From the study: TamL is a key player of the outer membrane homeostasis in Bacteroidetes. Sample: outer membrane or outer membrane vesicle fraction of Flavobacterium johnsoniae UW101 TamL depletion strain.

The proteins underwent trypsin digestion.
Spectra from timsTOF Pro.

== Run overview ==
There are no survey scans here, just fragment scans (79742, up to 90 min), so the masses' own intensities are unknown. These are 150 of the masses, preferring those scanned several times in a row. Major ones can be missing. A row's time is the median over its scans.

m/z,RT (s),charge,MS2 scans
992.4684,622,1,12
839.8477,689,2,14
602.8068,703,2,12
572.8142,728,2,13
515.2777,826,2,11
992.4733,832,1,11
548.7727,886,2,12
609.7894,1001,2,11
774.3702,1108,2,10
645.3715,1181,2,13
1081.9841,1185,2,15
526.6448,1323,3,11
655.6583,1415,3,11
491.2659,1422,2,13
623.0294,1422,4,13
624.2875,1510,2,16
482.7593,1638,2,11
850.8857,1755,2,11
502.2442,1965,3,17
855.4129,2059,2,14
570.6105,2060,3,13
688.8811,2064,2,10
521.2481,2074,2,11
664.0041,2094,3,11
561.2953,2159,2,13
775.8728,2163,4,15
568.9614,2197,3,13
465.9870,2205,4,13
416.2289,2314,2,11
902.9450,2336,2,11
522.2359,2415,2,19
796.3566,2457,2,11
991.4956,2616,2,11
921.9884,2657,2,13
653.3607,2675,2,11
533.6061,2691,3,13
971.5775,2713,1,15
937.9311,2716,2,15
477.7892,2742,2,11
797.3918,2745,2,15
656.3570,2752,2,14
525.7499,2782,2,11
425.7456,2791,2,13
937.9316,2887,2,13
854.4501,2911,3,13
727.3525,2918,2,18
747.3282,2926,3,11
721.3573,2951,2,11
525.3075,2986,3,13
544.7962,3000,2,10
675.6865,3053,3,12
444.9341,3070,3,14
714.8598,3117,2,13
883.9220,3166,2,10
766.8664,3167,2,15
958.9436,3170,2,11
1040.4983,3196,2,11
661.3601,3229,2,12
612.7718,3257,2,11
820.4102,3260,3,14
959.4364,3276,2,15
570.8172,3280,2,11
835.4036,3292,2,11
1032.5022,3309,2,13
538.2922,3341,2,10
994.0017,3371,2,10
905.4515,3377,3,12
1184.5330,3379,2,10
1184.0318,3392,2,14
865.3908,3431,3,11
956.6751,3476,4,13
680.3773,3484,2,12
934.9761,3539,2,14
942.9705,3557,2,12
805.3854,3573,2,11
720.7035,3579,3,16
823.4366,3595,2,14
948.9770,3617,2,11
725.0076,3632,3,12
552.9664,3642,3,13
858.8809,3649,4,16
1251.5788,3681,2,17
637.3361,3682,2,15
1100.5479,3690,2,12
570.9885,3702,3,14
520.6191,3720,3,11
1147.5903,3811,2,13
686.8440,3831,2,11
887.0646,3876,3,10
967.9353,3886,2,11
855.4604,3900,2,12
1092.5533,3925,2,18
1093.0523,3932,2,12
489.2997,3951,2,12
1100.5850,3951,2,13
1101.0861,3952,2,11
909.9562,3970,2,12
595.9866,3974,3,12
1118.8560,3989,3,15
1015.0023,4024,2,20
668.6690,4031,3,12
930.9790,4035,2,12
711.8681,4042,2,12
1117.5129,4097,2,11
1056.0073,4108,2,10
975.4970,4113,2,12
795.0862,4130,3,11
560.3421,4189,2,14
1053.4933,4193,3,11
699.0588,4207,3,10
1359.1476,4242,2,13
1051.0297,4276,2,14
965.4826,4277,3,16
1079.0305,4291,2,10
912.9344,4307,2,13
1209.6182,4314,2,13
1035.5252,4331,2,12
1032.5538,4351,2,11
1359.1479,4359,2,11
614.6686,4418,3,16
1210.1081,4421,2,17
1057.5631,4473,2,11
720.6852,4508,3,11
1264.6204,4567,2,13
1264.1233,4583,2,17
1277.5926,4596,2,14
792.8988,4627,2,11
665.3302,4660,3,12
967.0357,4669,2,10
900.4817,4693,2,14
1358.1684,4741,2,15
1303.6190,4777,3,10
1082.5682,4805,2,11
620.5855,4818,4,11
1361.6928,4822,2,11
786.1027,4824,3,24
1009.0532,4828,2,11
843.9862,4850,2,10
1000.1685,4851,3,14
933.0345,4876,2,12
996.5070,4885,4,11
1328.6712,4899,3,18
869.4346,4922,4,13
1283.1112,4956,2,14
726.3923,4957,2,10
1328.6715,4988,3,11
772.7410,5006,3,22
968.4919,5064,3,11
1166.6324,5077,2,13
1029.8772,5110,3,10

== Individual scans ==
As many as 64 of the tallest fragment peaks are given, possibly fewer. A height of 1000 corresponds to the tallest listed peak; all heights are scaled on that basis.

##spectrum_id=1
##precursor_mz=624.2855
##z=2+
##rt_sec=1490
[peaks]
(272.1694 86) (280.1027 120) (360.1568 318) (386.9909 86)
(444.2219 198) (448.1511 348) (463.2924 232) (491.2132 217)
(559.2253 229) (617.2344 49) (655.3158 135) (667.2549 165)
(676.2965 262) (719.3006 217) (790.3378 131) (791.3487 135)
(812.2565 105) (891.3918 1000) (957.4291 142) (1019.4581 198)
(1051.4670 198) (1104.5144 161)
Leading candidate: DLQTAM[+15.9949]QGDPR (99%)
Protein: Starch-binding associating with outer membrane (SAMN05444388_101373, A0A1M5GES7)
Assigned peaks: y2 +PR 272.17 | y4 +GD 444.22 | y6 +M[+15.9949]Q 719.30 | y6++ 360.16 | y7 +A 790.34 | y8 +T 891.39 | y9 +Q 1019.46 | b6 676.30

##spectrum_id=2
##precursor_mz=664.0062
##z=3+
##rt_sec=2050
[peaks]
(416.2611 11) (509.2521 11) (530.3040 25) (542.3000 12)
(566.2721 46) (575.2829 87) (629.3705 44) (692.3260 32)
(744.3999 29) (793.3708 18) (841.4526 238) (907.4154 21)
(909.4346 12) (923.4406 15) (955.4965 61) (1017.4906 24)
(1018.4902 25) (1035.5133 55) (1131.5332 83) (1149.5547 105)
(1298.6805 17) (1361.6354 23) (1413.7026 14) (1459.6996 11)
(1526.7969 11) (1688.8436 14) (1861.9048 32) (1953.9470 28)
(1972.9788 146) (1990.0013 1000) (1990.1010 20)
Leading candidate: KGDYLDTNKNPDVNLGAR (99%)
Protein: RagB/SusD domain protein (Fjoh_4815, A5FAF6)
Assigned peaks: y4 416.26 | y5 +N 530.30 | y6 +V 629.37 | y7 +D 744.40 | y8 +P 841.45 | y9 +N 955.50 | y10++ +K 542.30 | y12 +TN 1298.68 | y13 +D 1413.70 | y14 +L 1526.80 | y17 +GDY 1861.90 | b6 692.33 | b7 +T 793.37 | b8 +N 907.42 | b9 +K 1035.51 | b10 +N 1149.55 | b10++ 575.28 | b12 +PD 1361.64 | b9-NH3 1018.49 | b9-H2O++ 509.25 | b10-H2O 1131.53 | b10-H2O++ 566.27 | prec 1990.00

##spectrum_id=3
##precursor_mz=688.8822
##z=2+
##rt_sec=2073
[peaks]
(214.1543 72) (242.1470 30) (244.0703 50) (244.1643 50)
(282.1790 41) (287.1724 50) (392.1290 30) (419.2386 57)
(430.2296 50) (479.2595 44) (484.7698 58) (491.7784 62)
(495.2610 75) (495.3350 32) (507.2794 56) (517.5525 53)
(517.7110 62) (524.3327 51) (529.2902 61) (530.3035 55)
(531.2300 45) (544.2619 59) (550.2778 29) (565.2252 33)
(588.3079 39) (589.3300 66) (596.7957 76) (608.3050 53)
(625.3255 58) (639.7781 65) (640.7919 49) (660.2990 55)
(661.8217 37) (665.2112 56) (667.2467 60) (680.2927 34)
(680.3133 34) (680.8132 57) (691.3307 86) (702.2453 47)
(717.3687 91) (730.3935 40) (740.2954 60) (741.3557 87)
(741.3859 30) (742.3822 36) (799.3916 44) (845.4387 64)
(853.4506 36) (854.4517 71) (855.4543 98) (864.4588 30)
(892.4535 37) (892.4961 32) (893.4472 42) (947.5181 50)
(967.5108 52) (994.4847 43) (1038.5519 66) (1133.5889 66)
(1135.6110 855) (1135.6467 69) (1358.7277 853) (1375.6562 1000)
Leading candidate: QLPALHSTVGEPK (99%)
Protein: UBA/THIF-type NAD/FAD binding protein (Fjoh_2776, A5FG62)
Assigned peaks: y2 +PK 244.16 | y4 +GE 430.23 | y5 +V 529.29 | y7 +ST 717.37 | y8 +H 854.45 | y9 +L 967.51 | y10 +A 1038.55 | y11 +P 1135.61 | b2 +QL 242.15 | b9 947.52 | b11 +GE 1133.59 | b7-NH3 730.39 | a2 214.15 | int(LPA) 282.18 | int(PALH) 419.24

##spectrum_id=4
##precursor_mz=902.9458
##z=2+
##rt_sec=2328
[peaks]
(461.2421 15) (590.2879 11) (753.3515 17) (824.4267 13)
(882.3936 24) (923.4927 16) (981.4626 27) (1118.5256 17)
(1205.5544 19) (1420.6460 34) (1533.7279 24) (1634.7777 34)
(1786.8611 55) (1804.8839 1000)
Leading candidate: GITINTSHVEYETANR (99%)
Protein: Elongation factor Tu (tuf, A5FIJ9)
Assigned peaks: y4 461.24 | y5 +E 590.29 | y6 +Y 753.35 | y7 +E 882.39 | y8 +V 981.46 | y9 +H 1118.53 | y10 +S 1205.55 | y12 +NT 1420.65 | y13 +I 1533.73 | y14 +T 1634.78 | b8 824.43 | b9 +V 923.49 | prec 1804.88

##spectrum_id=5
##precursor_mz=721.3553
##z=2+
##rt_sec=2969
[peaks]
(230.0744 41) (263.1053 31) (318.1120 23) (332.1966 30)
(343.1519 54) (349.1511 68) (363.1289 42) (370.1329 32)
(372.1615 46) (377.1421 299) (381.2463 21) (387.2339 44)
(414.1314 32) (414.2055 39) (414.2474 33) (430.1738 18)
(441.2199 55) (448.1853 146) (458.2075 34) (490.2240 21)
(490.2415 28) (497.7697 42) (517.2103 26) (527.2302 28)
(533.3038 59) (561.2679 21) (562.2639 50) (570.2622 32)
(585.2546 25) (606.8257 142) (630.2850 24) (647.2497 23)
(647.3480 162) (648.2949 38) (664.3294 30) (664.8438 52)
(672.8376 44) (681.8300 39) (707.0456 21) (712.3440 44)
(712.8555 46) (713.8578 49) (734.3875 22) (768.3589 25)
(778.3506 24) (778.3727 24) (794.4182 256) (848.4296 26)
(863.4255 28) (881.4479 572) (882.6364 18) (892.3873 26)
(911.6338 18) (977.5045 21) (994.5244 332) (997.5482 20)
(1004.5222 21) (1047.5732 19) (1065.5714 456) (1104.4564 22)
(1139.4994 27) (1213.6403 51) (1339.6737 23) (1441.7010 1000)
Leading candidate: NDFALSFNETKR (99%)
Protein: TonB-dependent receptor, plug (Fjoh_1490, A5FJU2)
Assigned peaks: y4 533.30 | y5 +N 647.35 | y6 +F 794.42 | y7 +S 881.45 | y7++ 441.22 | y8 +L 994.52 | y8++ 497.77 | y9 +A 1065.57 | y10++ +F 606.83 | y11++ +D 664.33 | b2 +ND 230.07 | b3 +F 377.14 | b4 +A 448.19 | b5 +L 561.27 | b6 +S 648.29 | b10 1139.50 | y3-NH3 387.23 | y7-H2O 863.43 | y8-NH3 977.50 | y9-H2O 1047.57 | b4-H2O 430.17 | b6-H2O 630.29 | b7-NH3 778.35 | b8-NH3 892.39 | a3 349.15 | prec-H2O++ 712.34 | prec-NH3++ 712.86 | prec 1441.70 | int(FAL) 332.20

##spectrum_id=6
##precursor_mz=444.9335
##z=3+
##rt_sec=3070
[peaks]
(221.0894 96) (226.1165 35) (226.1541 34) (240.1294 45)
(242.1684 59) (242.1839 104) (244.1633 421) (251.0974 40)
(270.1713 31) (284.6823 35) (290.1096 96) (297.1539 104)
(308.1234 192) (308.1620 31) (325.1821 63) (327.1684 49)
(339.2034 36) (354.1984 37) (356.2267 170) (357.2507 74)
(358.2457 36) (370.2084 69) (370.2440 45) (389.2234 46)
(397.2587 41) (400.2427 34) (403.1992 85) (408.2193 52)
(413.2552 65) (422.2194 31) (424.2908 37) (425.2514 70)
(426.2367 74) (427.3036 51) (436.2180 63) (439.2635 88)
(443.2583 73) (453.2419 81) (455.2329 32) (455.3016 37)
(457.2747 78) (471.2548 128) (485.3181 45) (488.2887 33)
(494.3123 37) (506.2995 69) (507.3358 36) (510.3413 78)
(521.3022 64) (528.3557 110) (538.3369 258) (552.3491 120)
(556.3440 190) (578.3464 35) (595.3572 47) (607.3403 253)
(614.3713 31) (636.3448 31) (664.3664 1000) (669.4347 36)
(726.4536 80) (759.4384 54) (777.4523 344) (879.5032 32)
Leading candidate: LKNVTLGYSLPK (99%)
Protein: SusC-like TonB-dependent receptor (Fjoh_4814, A5FAF5)
Assigned peaks: y2 +PK 244.16 | y3 +L 357.25 | y5 +YS 607.34 | y6 +G 664.37 | y7 +L 777.45 | y7++ 389.22 | b2 +LK 242.18 | b3 +N 356.23 | b4 +V 455.30 | b5 +T 556.34 | b6 +L 669.43 | b7 +G 726.45 | y2-H2O 226.15 | y7-H2O 759.44 | b3-NH3 339.20 | b5-H2O 538.34 | a4 427.30 | prec-NH3+++ 439.26 | int(GYS) 308.12 | int(KNVT) 443.26

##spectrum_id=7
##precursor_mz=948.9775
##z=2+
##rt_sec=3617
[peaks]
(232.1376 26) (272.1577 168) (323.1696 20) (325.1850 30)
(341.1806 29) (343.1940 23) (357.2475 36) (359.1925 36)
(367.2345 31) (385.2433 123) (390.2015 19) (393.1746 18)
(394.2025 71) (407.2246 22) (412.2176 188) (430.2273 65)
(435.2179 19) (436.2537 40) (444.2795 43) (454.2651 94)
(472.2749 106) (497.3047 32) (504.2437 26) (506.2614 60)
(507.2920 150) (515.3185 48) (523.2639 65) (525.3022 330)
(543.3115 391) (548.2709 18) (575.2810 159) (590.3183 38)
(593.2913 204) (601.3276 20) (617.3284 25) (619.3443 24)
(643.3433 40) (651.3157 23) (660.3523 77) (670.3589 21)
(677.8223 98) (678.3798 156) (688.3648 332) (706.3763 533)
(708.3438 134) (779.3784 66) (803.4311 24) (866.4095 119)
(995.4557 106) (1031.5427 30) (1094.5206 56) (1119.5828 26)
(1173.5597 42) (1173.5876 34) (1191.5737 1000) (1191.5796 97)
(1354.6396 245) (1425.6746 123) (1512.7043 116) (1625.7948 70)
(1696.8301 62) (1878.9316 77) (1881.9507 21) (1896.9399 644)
Leading candidate: SLALSAYPVESAGQGAYGR (95%)
Protein: Aminopeptidase N-like protein peptidase family M1 (Fjoh_3437, A5FEB2)
Assigned peaks: y2 +GR 232.14 | y5 +GAY 523.26 | y6 +Q 651.32 | y7 +G 708.34 | y8 +A 779.38 | y9 +S 866.41 | y10 +E 995.46 | y11 +V 1094.52 | y12 +P 1191.57 | y13 +Y 1354.64 | y13++ 677.82 | y14 +A 1425.67 | y15 +S 1512.70 | y16 +L 1625.79 | y17 +A 1696.83 | b3 +SLA 272.16 | b4 +L 385.24 | b5 +S 472.27 | b6 +A 543.31 | b7 +Y 706.38 | b8 +P 803.43 | b10 +VE 1031.54 | y12-H2O 1173.56 | b4-H2O 367.23 | b5-H2O 454.27 | b6-H2O 525.30 | b7-H2O 688.36 | a4 357.25 | a5 444.28 | a6 515.32 | a7 678.38 | prec 1896.94

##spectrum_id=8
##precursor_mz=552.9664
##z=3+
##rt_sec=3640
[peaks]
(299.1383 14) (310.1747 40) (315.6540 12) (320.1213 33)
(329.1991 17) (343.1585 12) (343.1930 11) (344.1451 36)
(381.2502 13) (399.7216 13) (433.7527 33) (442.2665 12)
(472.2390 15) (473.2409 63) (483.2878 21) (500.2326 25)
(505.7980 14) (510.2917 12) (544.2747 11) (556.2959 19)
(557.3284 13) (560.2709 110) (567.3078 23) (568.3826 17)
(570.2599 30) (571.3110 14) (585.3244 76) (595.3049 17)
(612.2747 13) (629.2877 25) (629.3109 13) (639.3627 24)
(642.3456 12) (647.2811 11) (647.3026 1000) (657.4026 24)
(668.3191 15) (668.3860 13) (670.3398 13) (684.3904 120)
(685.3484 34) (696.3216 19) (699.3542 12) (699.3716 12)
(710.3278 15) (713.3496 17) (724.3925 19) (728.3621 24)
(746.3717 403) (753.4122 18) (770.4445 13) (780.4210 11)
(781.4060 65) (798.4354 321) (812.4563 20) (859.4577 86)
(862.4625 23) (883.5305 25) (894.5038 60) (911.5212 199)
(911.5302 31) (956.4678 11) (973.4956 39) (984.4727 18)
Leading candidate: LKVDEVNLVSSYYK (99%)
Protein: DUF3570 domain-containing protein (SAMN05444388_12510, A0A1M5W928)
Assigned peaks: y2 +YK 310.17 | y3 +Y 473.24 | y4 +S 560.27 | y5 +S 647.30 | y6 +V 746.37 | y7 +L 859.46 | y8 +N 973.50 | b5 585.32 | b6 +V 684.39 | b7 +N 798.44 | b7++ 399.72 | b8 +L 911.52 | b9++ +V 505.80 | y5-H2O 629.29 | y6-H2O 728.36 | y8-NH3 956.47 | y12-H2O++ 699.35 | b5-H2O 567.31 | b7-H2O 780.42 | b7-NH3 781.41 | a5 557.33 | a7 770.44 | a8 883.53 | int(EVN) 343.16 | int(VDE) 344.15 | int(KVDE) 472.24

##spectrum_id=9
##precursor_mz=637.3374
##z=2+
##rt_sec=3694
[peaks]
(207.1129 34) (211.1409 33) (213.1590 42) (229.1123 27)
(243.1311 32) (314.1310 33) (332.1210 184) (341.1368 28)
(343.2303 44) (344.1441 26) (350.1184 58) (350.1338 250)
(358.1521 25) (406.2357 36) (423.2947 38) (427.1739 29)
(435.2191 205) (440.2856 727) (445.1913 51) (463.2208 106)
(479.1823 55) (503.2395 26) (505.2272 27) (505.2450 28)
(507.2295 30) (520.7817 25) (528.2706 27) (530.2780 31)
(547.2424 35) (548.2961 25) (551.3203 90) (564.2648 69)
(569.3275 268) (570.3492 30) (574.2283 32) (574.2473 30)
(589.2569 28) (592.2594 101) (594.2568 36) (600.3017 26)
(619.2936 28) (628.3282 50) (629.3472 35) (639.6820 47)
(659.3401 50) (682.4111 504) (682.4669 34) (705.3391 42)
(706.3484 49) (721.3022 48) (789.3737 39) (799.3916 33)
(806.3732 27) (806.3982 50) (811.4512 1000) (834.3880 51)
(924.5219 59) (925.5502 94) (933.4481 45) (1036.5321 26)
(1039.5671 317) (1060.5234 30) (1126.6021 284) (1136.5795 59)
Leading candidate: FSDIELEPPVK (99%)
Protein: Lipid/polyisoprenoid-binding YceI-like domain-containing protein (SAMN05444388_101125, A0A1M5FVG6)
Assigned peaks: y3 +PVK 343.23 | y4 +P 440.29 | y5 +E 569.33 | y6 +L 682.41 | y7 +E 811.45 | y7++ 406.24 | y8 +I 924.52 | y9 +D 1039.57 | y10 +S 1126.60 | b3 +FSD 350.13 | b4 +I 463.22 | b5 +E 592.26 | b6 +L 705.34 | b7 +E 834.39 | y5-H2O 551.32 | b3-H2O 332.12 | b5-H2O 574.25 | a2 207.11 | a4 435.22 | a5 564.26 | prec-H2O++ 628.33 | int(IE) 243.13 | int(SDIE) 445.19

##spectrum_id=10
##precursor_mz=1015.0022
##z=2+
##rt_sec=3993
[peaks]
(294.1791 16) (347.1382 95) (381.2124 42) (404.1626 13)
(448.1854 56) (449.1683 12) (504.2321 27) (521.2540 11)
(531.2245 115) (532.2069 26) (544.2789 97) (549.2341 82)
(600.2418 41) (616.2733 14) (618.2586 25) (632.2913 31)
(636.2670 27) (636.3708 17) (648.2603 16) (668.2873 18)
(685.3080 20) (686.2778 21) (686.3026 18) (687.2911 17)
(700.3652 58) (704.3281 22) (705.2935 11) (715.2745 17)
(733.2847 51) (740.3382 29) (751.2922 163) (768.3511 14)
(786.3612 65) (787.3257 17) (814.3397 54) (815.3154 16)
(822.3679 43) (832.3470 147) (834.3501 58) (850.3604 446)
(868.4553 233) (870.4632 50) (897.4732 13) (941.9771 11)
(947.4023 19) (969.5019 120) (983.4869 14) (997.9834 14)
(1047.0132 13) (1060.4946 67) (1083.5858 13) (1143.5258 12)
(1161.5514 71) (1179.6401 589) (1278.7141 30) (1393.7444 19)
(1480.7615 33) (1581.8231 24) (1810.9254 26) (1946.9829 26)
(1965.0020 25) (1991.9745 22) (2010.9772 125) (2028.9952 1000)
Leading candidate: M[+15.9949]AQTTSDVPITPAGVYSFK (99%)
Protein: Outer membrane protein beta-barrel domain-containing protein (Fjoh_1311, A5FKD0)
Assigned peaks: y2 +FK 294.18 | y3 +S 381.21 | y4 +Y 544.28 | y6 +GV 700.37 | y8 +PA 868.46 | y9 +T 969.50 | y11 +PI 1179.64 | y12 +V 1278.71 | y13 +D 1393.74 | y14 +S 1480.76 | y15 +T 1581.82 | y17 +QT 1810.93 | b3 +M[+15.9949]AQ 347.14 | b4 +T 448.19 | b5 +T 549.23 | b6 +S 636.27 | b7 +D 751.29 | b8 +V 850.36 | b9 +P 947.40 | b10 +I 1060.49 | b11 +T 1161.55 | b5-H2O 531.22 | b5-NH3 532.21 | b6-H2O 618.26 | b7-CH4SO 687.29 | b7-H2O 733.28 | b8-CH4SO 786.36 | b8-H2O 832.35 | b11-H2O 1143.53 | a8 822.37 | prec 2029.00

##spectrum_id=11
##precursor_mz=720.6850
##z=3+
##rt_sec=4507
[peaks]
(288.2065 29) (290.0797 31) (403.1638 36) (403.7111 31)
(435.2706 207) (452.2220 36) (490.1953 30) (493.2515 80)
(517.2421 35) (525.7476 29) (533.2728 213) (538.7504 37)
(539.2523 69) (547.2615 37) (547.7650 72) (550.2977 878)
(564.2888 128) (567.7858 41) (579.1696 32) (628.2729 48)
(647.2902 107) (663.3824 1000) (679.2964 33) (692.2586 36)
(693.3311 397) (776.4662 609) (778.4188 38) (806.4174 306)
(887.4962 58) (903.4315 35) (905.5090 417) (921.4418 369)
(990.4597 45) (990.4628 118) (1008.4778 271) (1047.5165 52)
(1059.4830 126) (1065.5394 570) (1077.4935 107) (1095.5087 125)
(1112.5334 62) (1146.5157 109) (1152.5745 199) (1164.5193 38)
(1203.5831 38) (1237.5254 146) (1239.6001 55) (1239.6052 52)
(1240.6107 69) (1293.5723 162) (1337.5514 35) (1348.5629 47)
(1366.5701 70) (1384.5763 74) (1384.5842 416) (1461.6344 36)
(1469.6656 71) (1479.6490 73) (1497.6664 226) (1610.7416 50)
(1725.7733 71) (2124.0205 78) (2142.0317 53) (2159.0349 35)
Leading candidate: NIHQAEIDSSC[+57.0215]ELIDFLR (99%)
Protein: L-glutamate gamma-semialdehyde dehydrogenase (SAMN05444388_101152, A0A1M5FX64)
Assigned peaks: y2 +LR 288.21 | y3 +F 435.27 | y4 +D 550.30 | y5 +I 663.38 | y6 +L 776.47 | y7 +E 905.51 | y8 +C[+57.0215] 1065.54 | y8++ 533.27 | y9 +S 1152.57 | y10 +S 1239.61 | b4 493.25 | b5 +A 564.29 | b6 +E 693.33 | b7 +I 806.42 | b7++ 403.71 | b8 +D 921.44 | b9 +S 1008.48 | b10 +S 1095.51 | b11++ +C[+57.0215] 628.27 | b12 +E 1384.58 | b13 +L 1497.67 | b14 +I 1610.74 | b15 +D 1725.77 | y7-H2O 887.50 | y9-H2O++ 567.79 | b5-NH3 547.26 | b8-H2O 903.43 | b8-H2O++ 452.22 | b9-H2O 990.46 | b10-H2O 1077.49 | b10-H2O++ 539.25 | b11-H2O 1237.53 | b12-H2O 1366.57 | b13-H2O 1479.65 | a7 778.42 | a13 1469.67 | int(C[+57.0215]E) 290.08 | int(C[+57.0215]EL) 403.16 | int(SC[+57.0215]EL) 490.20 | y10 isotope 1240.61

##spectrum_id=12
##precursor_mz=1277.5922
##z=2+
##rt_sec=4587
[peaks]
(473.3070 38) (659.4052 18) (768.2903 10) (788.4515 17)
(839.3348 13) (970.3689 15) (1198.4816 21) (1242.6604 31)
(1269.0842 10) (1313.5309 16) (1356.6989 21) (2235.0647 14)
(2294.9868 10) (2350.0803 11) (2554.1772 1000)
Leading candidate: GFDYGNNAMDINPEDIESVNVLK (99%)
Protein: SusC-like TonB-dependent receptor (Fjoh_0403, A5FMY7)
Assigned peaks: y4 473.31 | y6 +SV 659.41 | y7 +E 788.45 | y11 1242.66 | y12 +N 1356.70 | y20 2235.06 | y21 +D 2350.08 | b7 768.29 | b8 +A 839.33 | b9 +M 970.37 | b11 +DI 1198.48 | b21 2294.99 | prec-NH3++ 1269.08 | prec 2554.18

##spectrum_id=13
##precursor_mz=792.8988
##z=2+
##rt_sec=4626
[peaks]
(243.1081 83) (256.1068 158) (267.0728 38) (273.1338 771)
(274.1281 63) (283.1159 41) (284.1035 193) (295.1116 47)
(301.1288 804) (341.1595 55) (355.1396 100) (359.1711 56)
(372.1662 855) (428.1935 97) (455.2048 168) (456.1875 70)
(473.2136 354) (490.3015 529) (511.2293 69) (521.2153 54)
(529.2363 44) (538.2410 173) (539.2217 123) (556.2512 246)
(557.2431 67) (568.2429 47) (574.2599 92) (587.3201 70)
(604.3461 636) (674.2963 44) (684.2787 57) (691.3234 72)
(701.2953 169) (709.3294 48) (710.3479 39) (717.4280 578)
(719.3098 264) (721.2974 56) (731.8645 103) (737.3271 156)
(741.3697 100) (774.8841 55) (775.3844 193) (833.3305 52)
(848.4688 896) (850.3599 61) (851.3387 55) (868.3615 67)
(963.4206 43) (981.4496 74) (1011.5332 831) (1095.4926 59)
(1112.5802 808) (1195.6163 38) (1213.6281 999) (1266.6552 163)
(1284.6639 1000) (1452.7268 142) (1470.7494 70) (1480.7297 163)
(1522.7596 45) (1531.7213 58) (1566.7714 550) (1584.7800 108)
Leading candidate: NWATTYMINPFVK (99%)
Protein: Porin (Fjoh_1779, A5FJ03)
Assigned peaks: y4 490.30 | y5 +N 604.35 | y6 +I 717.43 | y7 +M 848.47 | y8 +Y 1011.53 | y9 +T 1112.58 | y10 +T 1213.63 | y11 +A 1284.66 | y12 +W 1470.75 | b2 +NW 301.13 | b3 +A 372.17 | b4 +T 473.21 | b5 +T 574.26 | b6 +Y 737.33 | b7 +M 868.36 | b8 +I 981.45 | b9 +N 1095.49 | y5-NH3 587.32 | y10-H2O 1195.62 | y11-H2O 1266.66 | y12-H2O 1452.73 | b2-H2O 283.12 | b2-NH3 284.10 | b3-NH3 355.14 | b4-H2O 455.20 | b4-NH3 456.19 | b5-H2O 556.25 | b6-H2O 719.31 | b7-H2O 850.36 | b7-NH3 851.34 | a2 273.13 | a6 709.33 | prec 1584.78 | int(YM) 295.11 | int(WAT-H2O) 341.16 | int(WAT) 359.17

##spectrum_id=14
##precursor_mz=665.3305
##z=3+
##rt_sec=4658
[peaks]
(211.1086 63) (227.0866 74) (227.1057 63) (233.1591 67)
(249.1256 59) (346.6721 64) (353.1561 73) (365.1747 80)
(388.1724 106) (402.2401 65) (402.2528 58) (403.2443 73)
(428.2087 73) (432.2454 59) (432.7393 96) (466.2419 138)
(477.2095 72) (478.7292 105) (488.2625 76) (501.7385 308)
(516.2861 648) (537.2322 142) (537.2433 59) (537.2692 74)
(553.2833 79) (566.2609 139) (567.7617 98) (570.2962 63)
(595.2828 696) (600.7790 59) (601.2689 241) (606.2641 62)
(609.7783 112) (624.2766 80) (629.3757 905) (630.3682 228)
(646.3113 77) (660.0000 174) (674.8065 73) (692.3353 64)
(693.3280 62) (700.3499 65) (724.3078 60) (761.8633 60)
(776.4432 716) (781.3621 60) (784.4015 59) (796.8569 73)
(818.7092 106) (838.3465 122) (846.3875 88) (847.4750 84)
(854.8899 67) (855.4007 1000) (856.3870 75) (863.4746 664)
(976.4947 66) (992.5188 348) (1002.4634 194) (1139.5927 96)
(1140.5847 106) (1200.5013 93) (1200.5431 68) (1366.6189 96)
Leading candidate: THNLEPYFESFINNLR (99%)
Protein: Keratin, type II cytoskeletal 1 (KRT1, P04264, Homo sapiens) (or a close relative), a common contaminant
Assigned peaks: y3 +NLR 402.24 | y4 +N 516.29 | y5 +I 629.38 | y6 +F 776.44 | y7 +S 863.47 | y7++ 432.25 | y8 +E 992.52 | y9 +F 1139.59 | y9++ 570.30 | y11++ +PY 700.35 | b3 +THN 353.16 | b4 +L 466.24 | b5 +E 595.28 | b6 +P 692.34 | b6++ 346.67 | b7 +Y 855.40 | b7++ 428.21 | b8 +F 1002.46 | b8++ 501.74 | b9++ +E 566.26 | b10++ +S 609.78 | b10-H2O 1200.54 | b10-H2O++ 600.78 | b10-NH3++ 601.27 | b11-NH3++ 674.81 | int(EPYF) 537.23

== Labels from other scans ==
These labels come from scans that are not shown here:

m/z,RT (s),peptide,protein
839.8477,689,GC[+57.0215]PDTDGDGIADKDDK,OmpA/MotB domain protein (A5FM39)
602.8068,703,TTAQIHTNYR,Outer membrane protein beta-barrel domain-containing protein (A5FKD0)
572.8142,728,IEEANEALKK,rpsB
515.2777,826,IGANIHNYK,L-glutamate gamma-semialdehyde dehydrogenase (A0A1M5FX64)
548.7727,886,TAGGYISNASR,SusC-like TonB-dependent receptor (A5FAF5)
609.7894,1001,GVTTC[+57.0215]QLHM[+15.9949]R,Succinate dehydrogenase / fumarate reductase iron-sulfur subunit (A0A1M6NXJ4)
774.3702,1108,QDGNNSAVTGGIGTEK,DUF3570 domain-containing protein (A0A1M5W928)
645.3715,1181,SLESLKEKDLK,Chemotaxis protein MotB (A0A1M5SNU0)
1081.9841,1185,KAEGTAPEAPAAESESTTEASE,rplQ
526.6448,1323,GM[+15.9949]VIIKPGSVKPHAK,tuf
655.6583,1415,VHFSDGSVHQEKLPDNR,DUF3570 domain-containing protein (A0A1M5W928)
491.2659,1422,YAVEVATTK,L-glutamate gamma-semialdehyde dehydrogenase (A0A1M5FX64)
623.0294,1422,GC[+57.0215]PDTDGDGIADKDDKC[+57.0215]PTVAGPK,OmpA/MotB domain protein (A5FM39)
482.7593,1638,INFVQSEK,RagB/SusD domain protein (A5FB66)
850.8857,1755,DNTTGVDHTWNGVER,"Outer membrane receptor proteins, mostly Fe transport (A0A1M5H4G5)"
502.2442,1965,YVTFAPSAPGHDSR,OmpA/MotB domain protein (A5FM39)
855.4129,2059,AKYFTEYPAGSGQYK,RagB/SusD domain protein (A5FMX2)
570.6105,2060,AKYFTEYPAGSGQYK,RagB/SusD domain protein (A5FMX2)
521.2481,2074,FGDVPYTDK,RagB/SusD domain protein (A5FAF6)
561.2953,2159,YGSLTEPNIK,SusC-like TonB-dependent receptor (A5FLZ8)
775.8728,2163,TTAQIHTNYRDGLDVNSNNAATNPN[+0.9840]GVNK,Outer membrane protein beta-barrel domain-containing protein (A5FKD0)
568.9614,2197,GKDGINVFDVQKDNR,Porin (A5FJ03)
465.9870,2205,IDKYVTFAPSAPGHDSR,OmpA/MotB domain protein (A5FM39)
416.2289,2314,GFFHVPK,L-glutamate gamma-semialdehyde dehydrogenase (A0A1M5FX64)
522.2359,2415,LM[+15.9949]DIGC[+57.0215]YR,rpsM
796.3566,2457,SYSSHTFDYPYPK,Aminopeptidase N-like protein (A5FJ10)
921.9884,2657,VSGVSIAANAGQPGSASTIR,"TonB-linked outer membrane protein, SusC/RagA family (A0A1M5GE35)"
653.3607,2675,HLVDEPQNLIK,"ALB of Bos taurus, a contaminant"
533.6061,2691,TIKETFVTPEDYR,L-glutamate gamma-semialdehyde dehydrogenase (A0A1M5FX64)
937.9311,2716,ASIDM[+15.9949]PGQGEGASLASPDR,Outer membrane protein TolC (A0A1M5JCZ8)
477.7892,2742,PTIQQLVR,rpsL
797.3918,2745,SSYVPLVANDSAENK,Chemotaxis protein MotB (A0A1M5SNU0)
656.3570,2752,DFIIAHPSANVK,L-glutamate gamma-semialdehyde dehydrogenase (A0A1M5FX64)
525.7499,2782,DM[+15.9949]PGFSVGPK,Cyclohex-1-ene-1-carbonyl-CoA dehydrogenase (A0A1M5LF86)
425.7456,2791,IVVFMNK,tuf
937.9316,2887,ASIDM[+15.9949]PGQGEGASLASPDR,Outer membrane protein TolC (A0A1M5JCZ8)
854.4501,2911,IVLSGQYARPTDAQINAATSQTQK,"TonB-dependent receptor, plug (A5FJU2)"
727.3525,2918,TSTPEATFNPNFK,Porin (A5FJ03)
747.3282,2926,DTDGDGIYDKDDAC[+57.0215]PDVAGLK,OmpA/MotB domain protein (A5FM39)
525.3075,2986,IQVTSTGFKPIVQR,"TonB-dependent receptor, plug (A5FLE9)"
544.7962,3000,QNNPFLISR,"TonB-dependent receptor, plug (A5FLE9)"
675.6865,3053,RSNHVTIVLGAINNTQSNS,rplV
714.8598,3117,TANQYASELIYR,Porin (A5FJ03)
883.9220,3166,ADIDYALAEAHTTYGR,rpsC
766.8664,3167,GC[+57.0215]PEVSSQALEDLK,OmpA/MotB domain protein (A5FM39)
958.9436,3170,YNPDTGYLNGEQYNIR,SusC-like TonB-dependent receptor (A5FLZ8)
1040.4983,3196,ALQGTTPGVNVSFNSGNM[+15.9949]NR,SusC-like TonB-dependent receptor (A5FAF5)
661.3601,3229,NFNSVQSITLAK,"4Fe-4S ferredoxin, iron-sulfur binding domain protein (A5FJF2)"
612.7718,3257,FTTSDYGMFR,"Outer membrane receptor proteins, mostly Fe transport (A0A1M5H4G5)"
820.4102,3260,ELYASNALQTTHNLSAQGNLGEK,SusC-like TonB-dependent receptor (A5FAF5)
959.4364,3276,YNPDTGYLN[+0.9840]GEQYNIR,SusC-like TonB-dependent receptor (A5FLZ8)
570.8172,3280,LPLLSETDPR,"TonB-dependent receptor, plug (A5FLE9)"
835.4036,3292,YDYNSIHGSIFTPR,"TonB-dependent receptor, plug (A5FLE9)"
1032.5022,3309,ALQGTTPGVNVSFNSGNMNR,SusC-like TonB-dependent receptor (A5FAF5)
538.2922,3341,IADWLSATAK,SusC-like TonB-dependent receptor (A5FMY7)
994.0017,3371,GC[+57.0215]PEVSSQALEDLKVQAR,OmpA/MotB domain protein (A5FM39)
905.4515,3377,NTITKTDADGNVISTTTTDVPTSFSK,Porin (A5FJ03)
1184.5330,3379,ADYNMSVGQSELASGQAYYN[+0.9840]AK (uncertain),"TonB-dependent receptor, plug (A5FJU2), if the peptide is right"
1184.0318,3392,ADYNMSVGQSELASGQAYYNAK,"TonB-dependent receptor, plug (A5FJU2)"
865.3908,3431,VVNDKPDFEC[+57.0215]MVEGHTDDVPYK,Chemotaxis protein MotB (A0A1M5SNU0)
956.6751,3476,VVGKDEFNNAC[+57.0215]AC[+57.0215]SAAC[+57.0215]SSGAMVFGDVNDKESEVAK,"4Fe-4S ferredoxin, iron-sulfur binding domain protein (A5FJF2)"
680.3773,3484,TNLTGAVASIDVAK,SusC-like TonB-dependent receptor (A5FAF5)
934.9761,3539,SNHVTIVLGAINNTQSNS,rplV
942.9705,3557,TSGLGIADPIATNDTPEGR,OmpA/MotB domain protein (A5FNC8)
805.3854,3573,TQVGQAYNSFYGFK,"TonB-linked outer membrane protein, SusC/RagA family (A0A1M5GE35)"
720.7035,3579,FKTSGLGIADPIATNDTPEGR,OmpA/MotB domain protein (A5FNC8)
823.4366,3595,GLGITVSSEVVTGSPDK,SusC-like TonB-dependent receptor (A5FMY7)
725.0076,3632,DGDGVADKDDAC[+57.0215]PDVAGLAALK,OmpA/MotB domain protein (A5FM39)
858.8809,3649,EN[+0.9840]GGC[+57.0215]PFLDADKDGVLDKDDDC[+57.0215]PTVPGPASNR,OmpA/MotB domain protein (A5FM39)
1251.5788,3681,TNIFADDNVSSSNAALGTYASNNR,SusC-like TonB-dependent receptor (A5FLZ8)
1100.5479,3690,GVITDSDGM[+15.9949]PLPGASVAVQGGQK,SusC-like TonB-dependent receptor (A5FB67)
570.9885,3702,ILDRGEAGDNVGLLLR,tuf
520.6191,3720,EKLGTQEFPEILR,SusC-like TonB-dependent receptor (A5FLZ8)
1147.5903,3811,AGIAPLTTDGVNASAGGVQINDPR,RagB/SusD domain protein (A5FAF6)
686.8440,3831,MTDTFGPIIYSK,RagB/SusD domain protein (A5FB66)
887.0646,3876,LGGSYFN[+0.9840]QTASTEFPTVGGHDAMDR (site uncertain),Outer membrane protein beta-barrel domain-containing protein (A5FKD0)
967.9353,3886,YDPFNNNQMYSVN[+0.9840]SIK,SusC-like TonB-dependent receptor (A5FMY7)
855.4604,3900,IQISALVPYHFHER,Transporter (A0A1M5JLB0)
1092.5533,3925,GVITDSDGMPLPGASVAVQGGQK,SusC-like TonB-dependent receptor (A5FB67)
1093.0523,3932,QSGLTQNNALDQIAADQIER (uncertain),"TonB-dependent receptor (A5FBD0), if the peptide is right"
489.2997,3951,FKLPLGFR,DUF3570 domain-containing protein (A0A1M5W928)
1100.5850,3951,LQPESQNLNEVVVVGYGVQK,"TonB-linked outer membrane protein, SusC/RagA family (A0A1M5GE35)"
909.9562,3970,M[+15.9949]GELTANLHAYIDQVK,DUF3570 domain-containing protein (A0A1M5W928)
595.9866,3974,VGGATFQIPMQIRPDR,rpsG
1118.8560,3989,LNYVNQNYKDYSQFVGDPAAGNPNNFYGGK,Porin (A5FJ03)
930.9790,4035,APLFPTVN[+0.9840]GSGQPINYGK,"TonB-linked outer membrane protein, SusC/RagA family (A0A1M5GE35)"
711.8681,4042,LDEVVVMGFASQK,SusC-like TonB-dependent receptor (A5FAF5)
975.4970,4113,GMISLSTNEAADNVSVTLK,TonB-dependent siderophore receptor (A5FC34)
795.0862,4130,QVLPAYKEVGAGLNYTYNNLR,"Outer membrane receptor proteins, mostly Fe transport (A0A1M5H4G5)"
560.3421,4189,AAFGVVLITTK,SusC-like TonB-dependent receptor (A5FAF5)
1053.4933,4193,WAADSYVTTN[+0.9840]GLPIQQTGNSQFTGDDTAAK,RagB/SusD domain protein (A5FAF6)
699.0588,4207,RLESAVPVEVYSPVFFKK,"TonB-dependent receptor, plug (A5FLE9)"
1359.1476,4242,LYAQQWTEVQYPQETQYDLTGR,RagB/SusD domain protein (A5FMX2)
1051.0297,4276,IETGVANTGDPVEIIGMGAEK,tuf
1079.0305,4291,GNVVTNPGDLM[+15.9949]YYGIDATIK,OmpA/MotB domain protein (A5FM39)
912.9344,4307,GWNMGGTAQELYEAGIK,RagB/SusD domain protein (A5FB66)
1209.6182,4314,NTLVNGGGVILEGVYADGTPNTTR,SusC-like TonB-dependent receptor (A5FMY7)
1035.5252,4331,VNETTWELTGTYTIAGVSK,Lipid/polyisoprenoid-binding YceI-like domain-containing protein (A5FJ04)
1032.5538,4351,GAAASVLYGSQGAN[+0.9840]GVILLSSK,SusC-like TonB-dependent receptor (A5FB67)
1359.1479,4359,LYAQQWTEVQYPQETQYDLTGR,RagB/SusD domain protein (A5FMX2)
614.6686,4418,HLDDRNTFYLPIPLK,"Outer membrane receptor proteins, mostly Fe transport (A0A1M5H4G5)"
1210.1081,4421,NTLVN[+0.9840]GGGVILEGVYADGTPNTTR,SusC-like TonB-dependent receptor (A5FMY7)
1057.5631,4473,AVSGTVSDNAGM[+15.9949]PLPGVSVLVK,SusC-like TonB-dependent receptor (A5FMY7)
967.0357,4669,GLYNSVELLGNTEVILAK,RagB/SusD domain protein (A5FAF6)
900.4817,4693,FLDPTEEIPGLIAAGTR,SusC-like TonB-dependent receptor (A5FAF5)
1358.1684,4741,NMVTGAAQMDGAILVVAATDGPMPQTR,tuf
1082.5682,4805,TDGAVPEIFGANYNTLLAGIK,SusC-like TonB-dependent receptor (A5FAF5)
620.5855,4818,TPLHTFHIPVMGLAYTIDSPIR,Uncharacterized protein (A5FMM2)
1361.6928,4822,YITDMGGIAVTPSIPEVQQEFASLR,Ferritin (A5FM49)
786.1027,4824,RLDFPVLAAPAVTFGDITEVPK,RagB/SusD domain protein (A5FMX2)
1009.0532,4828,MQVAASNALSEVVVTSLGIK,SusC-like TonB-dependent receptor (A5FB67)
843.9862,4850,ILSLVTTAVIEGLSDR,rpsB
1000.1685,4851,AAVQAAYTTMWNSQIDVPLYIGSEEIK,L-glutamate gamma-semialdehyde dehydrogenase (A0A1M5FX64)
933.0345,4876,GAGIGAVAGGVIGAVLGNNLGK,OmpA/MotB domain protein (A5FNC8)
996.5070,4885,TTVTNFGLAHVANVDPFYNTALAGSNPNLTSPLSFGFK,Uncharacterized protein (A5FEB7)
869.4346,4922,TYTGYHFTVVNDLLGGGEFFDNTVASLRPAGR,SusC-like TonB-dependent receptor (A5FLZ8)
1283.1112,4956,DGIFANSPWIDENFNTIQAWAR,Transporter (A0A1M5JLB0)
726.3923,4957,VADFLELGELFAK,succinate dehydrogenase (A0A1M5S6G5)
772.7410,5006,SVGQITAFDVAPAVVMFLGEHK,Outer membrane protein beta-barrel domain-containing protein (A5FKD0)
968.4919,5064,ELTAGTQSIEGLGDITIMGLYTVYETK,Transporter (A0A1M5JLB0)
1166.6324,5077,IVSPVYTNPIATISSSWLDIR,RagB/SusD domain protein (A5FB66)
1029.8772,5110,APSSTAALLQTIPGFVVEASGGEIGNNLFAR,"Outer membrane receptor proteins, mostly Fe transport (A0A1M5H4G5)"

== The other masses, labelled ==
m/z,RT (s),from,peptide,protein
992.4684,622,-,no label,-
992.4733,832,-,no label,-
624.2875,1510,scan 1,DLQTAM[+15.9949]QGDPR,Starch-binding associating with outer membrane (A0A1M5GES7)
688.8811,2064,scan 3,QLPALHSTVGEPK,UBA/THIF-type NAD/FAD binding protein (A5FG62)
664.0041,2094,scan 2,KGDYLDTNKNPDVNLGAR,RagB/SusD domain protein (A5FAF6)
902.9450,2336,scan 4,GITINTSHVEYETANR,tuf
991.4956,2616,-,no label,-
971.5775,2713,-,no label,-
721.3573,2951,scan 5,NDFALSFNETKR,"TonB-dependent receptor, plug (A5FJU2)"
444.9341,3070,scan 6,LKNVTLGYSLPK,SusC-like TonB-dependent receptor (A5FAF5)
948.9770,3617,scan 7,SLALSAYPVESAGQGAYGR,Aminopeptidase N-like protein peptidase family M1 (A5FEB2)
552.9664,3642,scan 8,LKVDEVNLVSSYYK,DUF3570 domain-containing protein (A0A1M5W928)
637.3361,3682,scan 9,FSDIELEPPVK,Lipid/polyisoprenoid-binding YceI-like domain-containing protein (A0A1M5FVG6)
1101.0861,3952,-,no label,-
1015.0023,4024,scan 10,M[+15.9949]AQTTSDVPITPAGVYSFK,Outer membrane protein beta-barrel domain-containing protein (A5FKD0)
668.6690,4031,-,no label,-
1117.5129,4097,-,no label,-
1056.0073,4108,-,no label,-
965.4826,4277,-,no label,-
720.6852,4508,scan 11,NIHQAEIDSSC[+57.0215]ELIDFLR,L-glutamate gamma-semialdehyde dehydrogenase (A0A1M5FX64)
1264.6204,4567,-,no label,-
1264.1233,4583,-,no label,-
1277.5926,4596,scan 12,GFDYGNNAMDINPEDIESVNVLK,SusC-like TonB-dependent receptor (A5FMY7)
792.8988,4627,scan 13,NWATTYMINPFVK,Porin (A5FJ03)
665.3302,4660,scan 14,THNLEPYFESFINNLR,"KRT1 of Homo sapiens (or a close relative), a contaminant"
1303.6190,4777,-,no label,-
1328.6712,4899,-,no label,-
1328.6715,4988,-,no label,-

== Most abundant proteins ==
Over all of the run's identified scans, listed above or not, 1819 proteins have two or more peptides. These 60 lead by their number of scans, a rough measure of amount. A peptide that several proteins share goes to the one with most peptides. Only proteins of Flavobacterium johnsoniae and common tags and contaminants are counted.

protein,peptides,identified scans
"OmpA/MotB domain protein (Fjoh_0697, A5FM39)",141,1495
"SusC-like TonB-dependent receptor (Fjoh_0403, A5FMY7)",167,1477
"RagB/SusD domain protein (Fjoh_0404, A5FMX2)",97,1152
"SusC-like TonB-dependent receptor (Fjoh_0736, A5FLZ8)",138,1090
"SusC-like TonB-dependent receptor (Fjoh_4814, A5FAF5)",150,1086
"Outer membrane receptor proteins, mostly Fe transport (SAMN05444388_101690, A0A1M5H4G5)",119,984
"Outer membrane protein beta-barrel domain-containing protein (Fjoh_1311, A5FKD0)",63,901
"L-glutamate gamma-semialdehyde dehydrogenase (SAMN05444388_101152, A0A1M5FX64)",86,871
"RagB/SusD domain protein (Fjoh_4815, A5FAF6)",86,783
"Porin (Fjoh_1779, A5FJ03)",89,745
"Chemotaxis protein MotB (SAMN05444388_11065, A0A1M5SNU0)",68,610
"Elongation factor Tu (tuf, A5FIJ9)",42,600
"TonB-dependent receptor, plug (Fjoh_1490, A5FJU2)",93,568
"Small ribosomal subunit protein uS7 (rpsG, A5FMY4)",50,534
"4Fe-4S ferredoxin, iron-sulfur binding domain protein (Fjoh_1635, A5FJF2)",74,520
"TonB-linked outer membrane protein, SusC/RagA family (SAMN05444388_101374, A0A1M5GE35)",92,478
"RagB/SusD domain protein (Fjoh_4558, A5FB66)",51,477
"TonB-dependent receptor, plug (Fjoh_0928, A5FLE9)",89,452
"SusC-like TonB-dependent receptor (Fjoh_4559, A5FB67)",85,445
"Aminopeptidase N-like protein peptidase family M1 (Fjoh_3437, A5FEB2)",74,407
"Small ribosomal subunit protein uS3 (rpsC, A5FMZ4)",46,406
"Large ribosomal subunit protein bL17 (rplQ, A5FN14)",35,402
"Uncharacterized protein (Fjoh_3442, A5FEB7)",40,357
"OmpA/MotB domain protein (Fjoh_0258, A5FNC8)",28,316
"DNA-directed RNA polymerase subunit beta' (rpoC, A5FIJ4)",99,314
"Starch-binding associating with outer membrane (SAMN05444388_101373, A0A1M5GES7)",54,305
"Small ribosomal subunit protein uS2 (rpsB, A5FJG9)",44,305
"DUF3570 domain-containing protein (SAMN05444388_12510, A0A1M5W928)",44,291
"Metallophosphoesterase (Fjoh_4929, A5FA43)",97,284
"Ferritin (Fjoh_0690, A5FM49)",35,280
"Transporter (SAMN05444388_102590, A0A1M5JLB0)",46,277
"Peptidase family S9B, dipeptidylpeptidase IV domain protein (Fjoh_1419, A5FK22)",70,253
"Albumin (ALB, P02769, Bos taurus), a common contaminant",55,249
"succinate dehydrogenase (SAMN05444388_109143, A0A1M5S6G5)",62,225
"Keratin, type II cytoskeletal 2 epidermal (KRT2, P35908, Homo sapiens), a common contaminant",66,217
"Xaa-Pro aminopeptidase (SAMN05444388_109128, A0A1M5S5B0)",40,213
"TonB-dependent receptor, plug (Fjoh_1438, A5FJZ8)",79,212
"Superoxide dismutase [Cu-Zn] (SAMN05444388_102317, A0A1M6XA51)",20,212
"TonB-dependent receptor, plug (Fjoh_0252, A5FND7)",65,210
"SusC-like TonB-dependent receptor (Fjoh_3882, A5FD25)",60,199
"Lipocalin-like domain-containing protein (SAMN05444388_103242, A0A1M5KWN4)",24,198
"Keratin, type II cytoskeletal 1 (KRT1, P04264, Homo sapiens), a common contaminant",54,194
"DNA-directed RNA polymerase subunit beta (rpoB, A5FIJ3)",74,192
"Uncharacterized protein (Fjoh_0504, A5FMM2)",65,189
"Surface antigen (D15) (Fjoh_1690, A5FJ90)",60,180
"Lipid/polyisoprenoid-binding YceI-like domain-containing protein (Fjoh_1780, A5FJ04)",18,177
"Large ribosomal subunit protein bL20 (rplT, A5FP04)",17,173
"TonB-dependent siderophore receptor (Fjoh_4221, A5FC34)",43,168
"Isocitrate dehydrogenase [NADP] (Fjoh_2181, A5FHV4)",50,164
"TonB-dependent siderophore receptor (Fjoh_2280, A5FHK7)",41,160
"Quinol:cytochrome c oxidoreductase membrane protein (SAMN05444388_101278, A0A1M5G713)",9,160
"Protein translocase subunit SecA (secA, A5F9W6)",73,155
"Aminopeptidase N-like protein (Fjoh_1773, A5FJ10)",54,155
"Outer membrane protein TolC (SAMN05444388_102476, A0A1M5JCZ8)",33,154
"Protease-4 (SAMN05444388_101194, A0A1M5G010)",41,151
"Porin (Fjoh_1926, A5FIK3)",49,150
"SusC-like TonB-dependent receptor (Fjoh_1405, A5FK31)",65,149
"Keratin, type I cytoskeletal 9 (KRT9, P35527, Homo sapiens), a common contaminant",39,148
"Peptidase S9, prolyl oligopeptidase active site domain protein (Fjoh_0636, A5FM97)",43,141
"Elongation factor G (fusA, A0A1M5L9A9)",42,140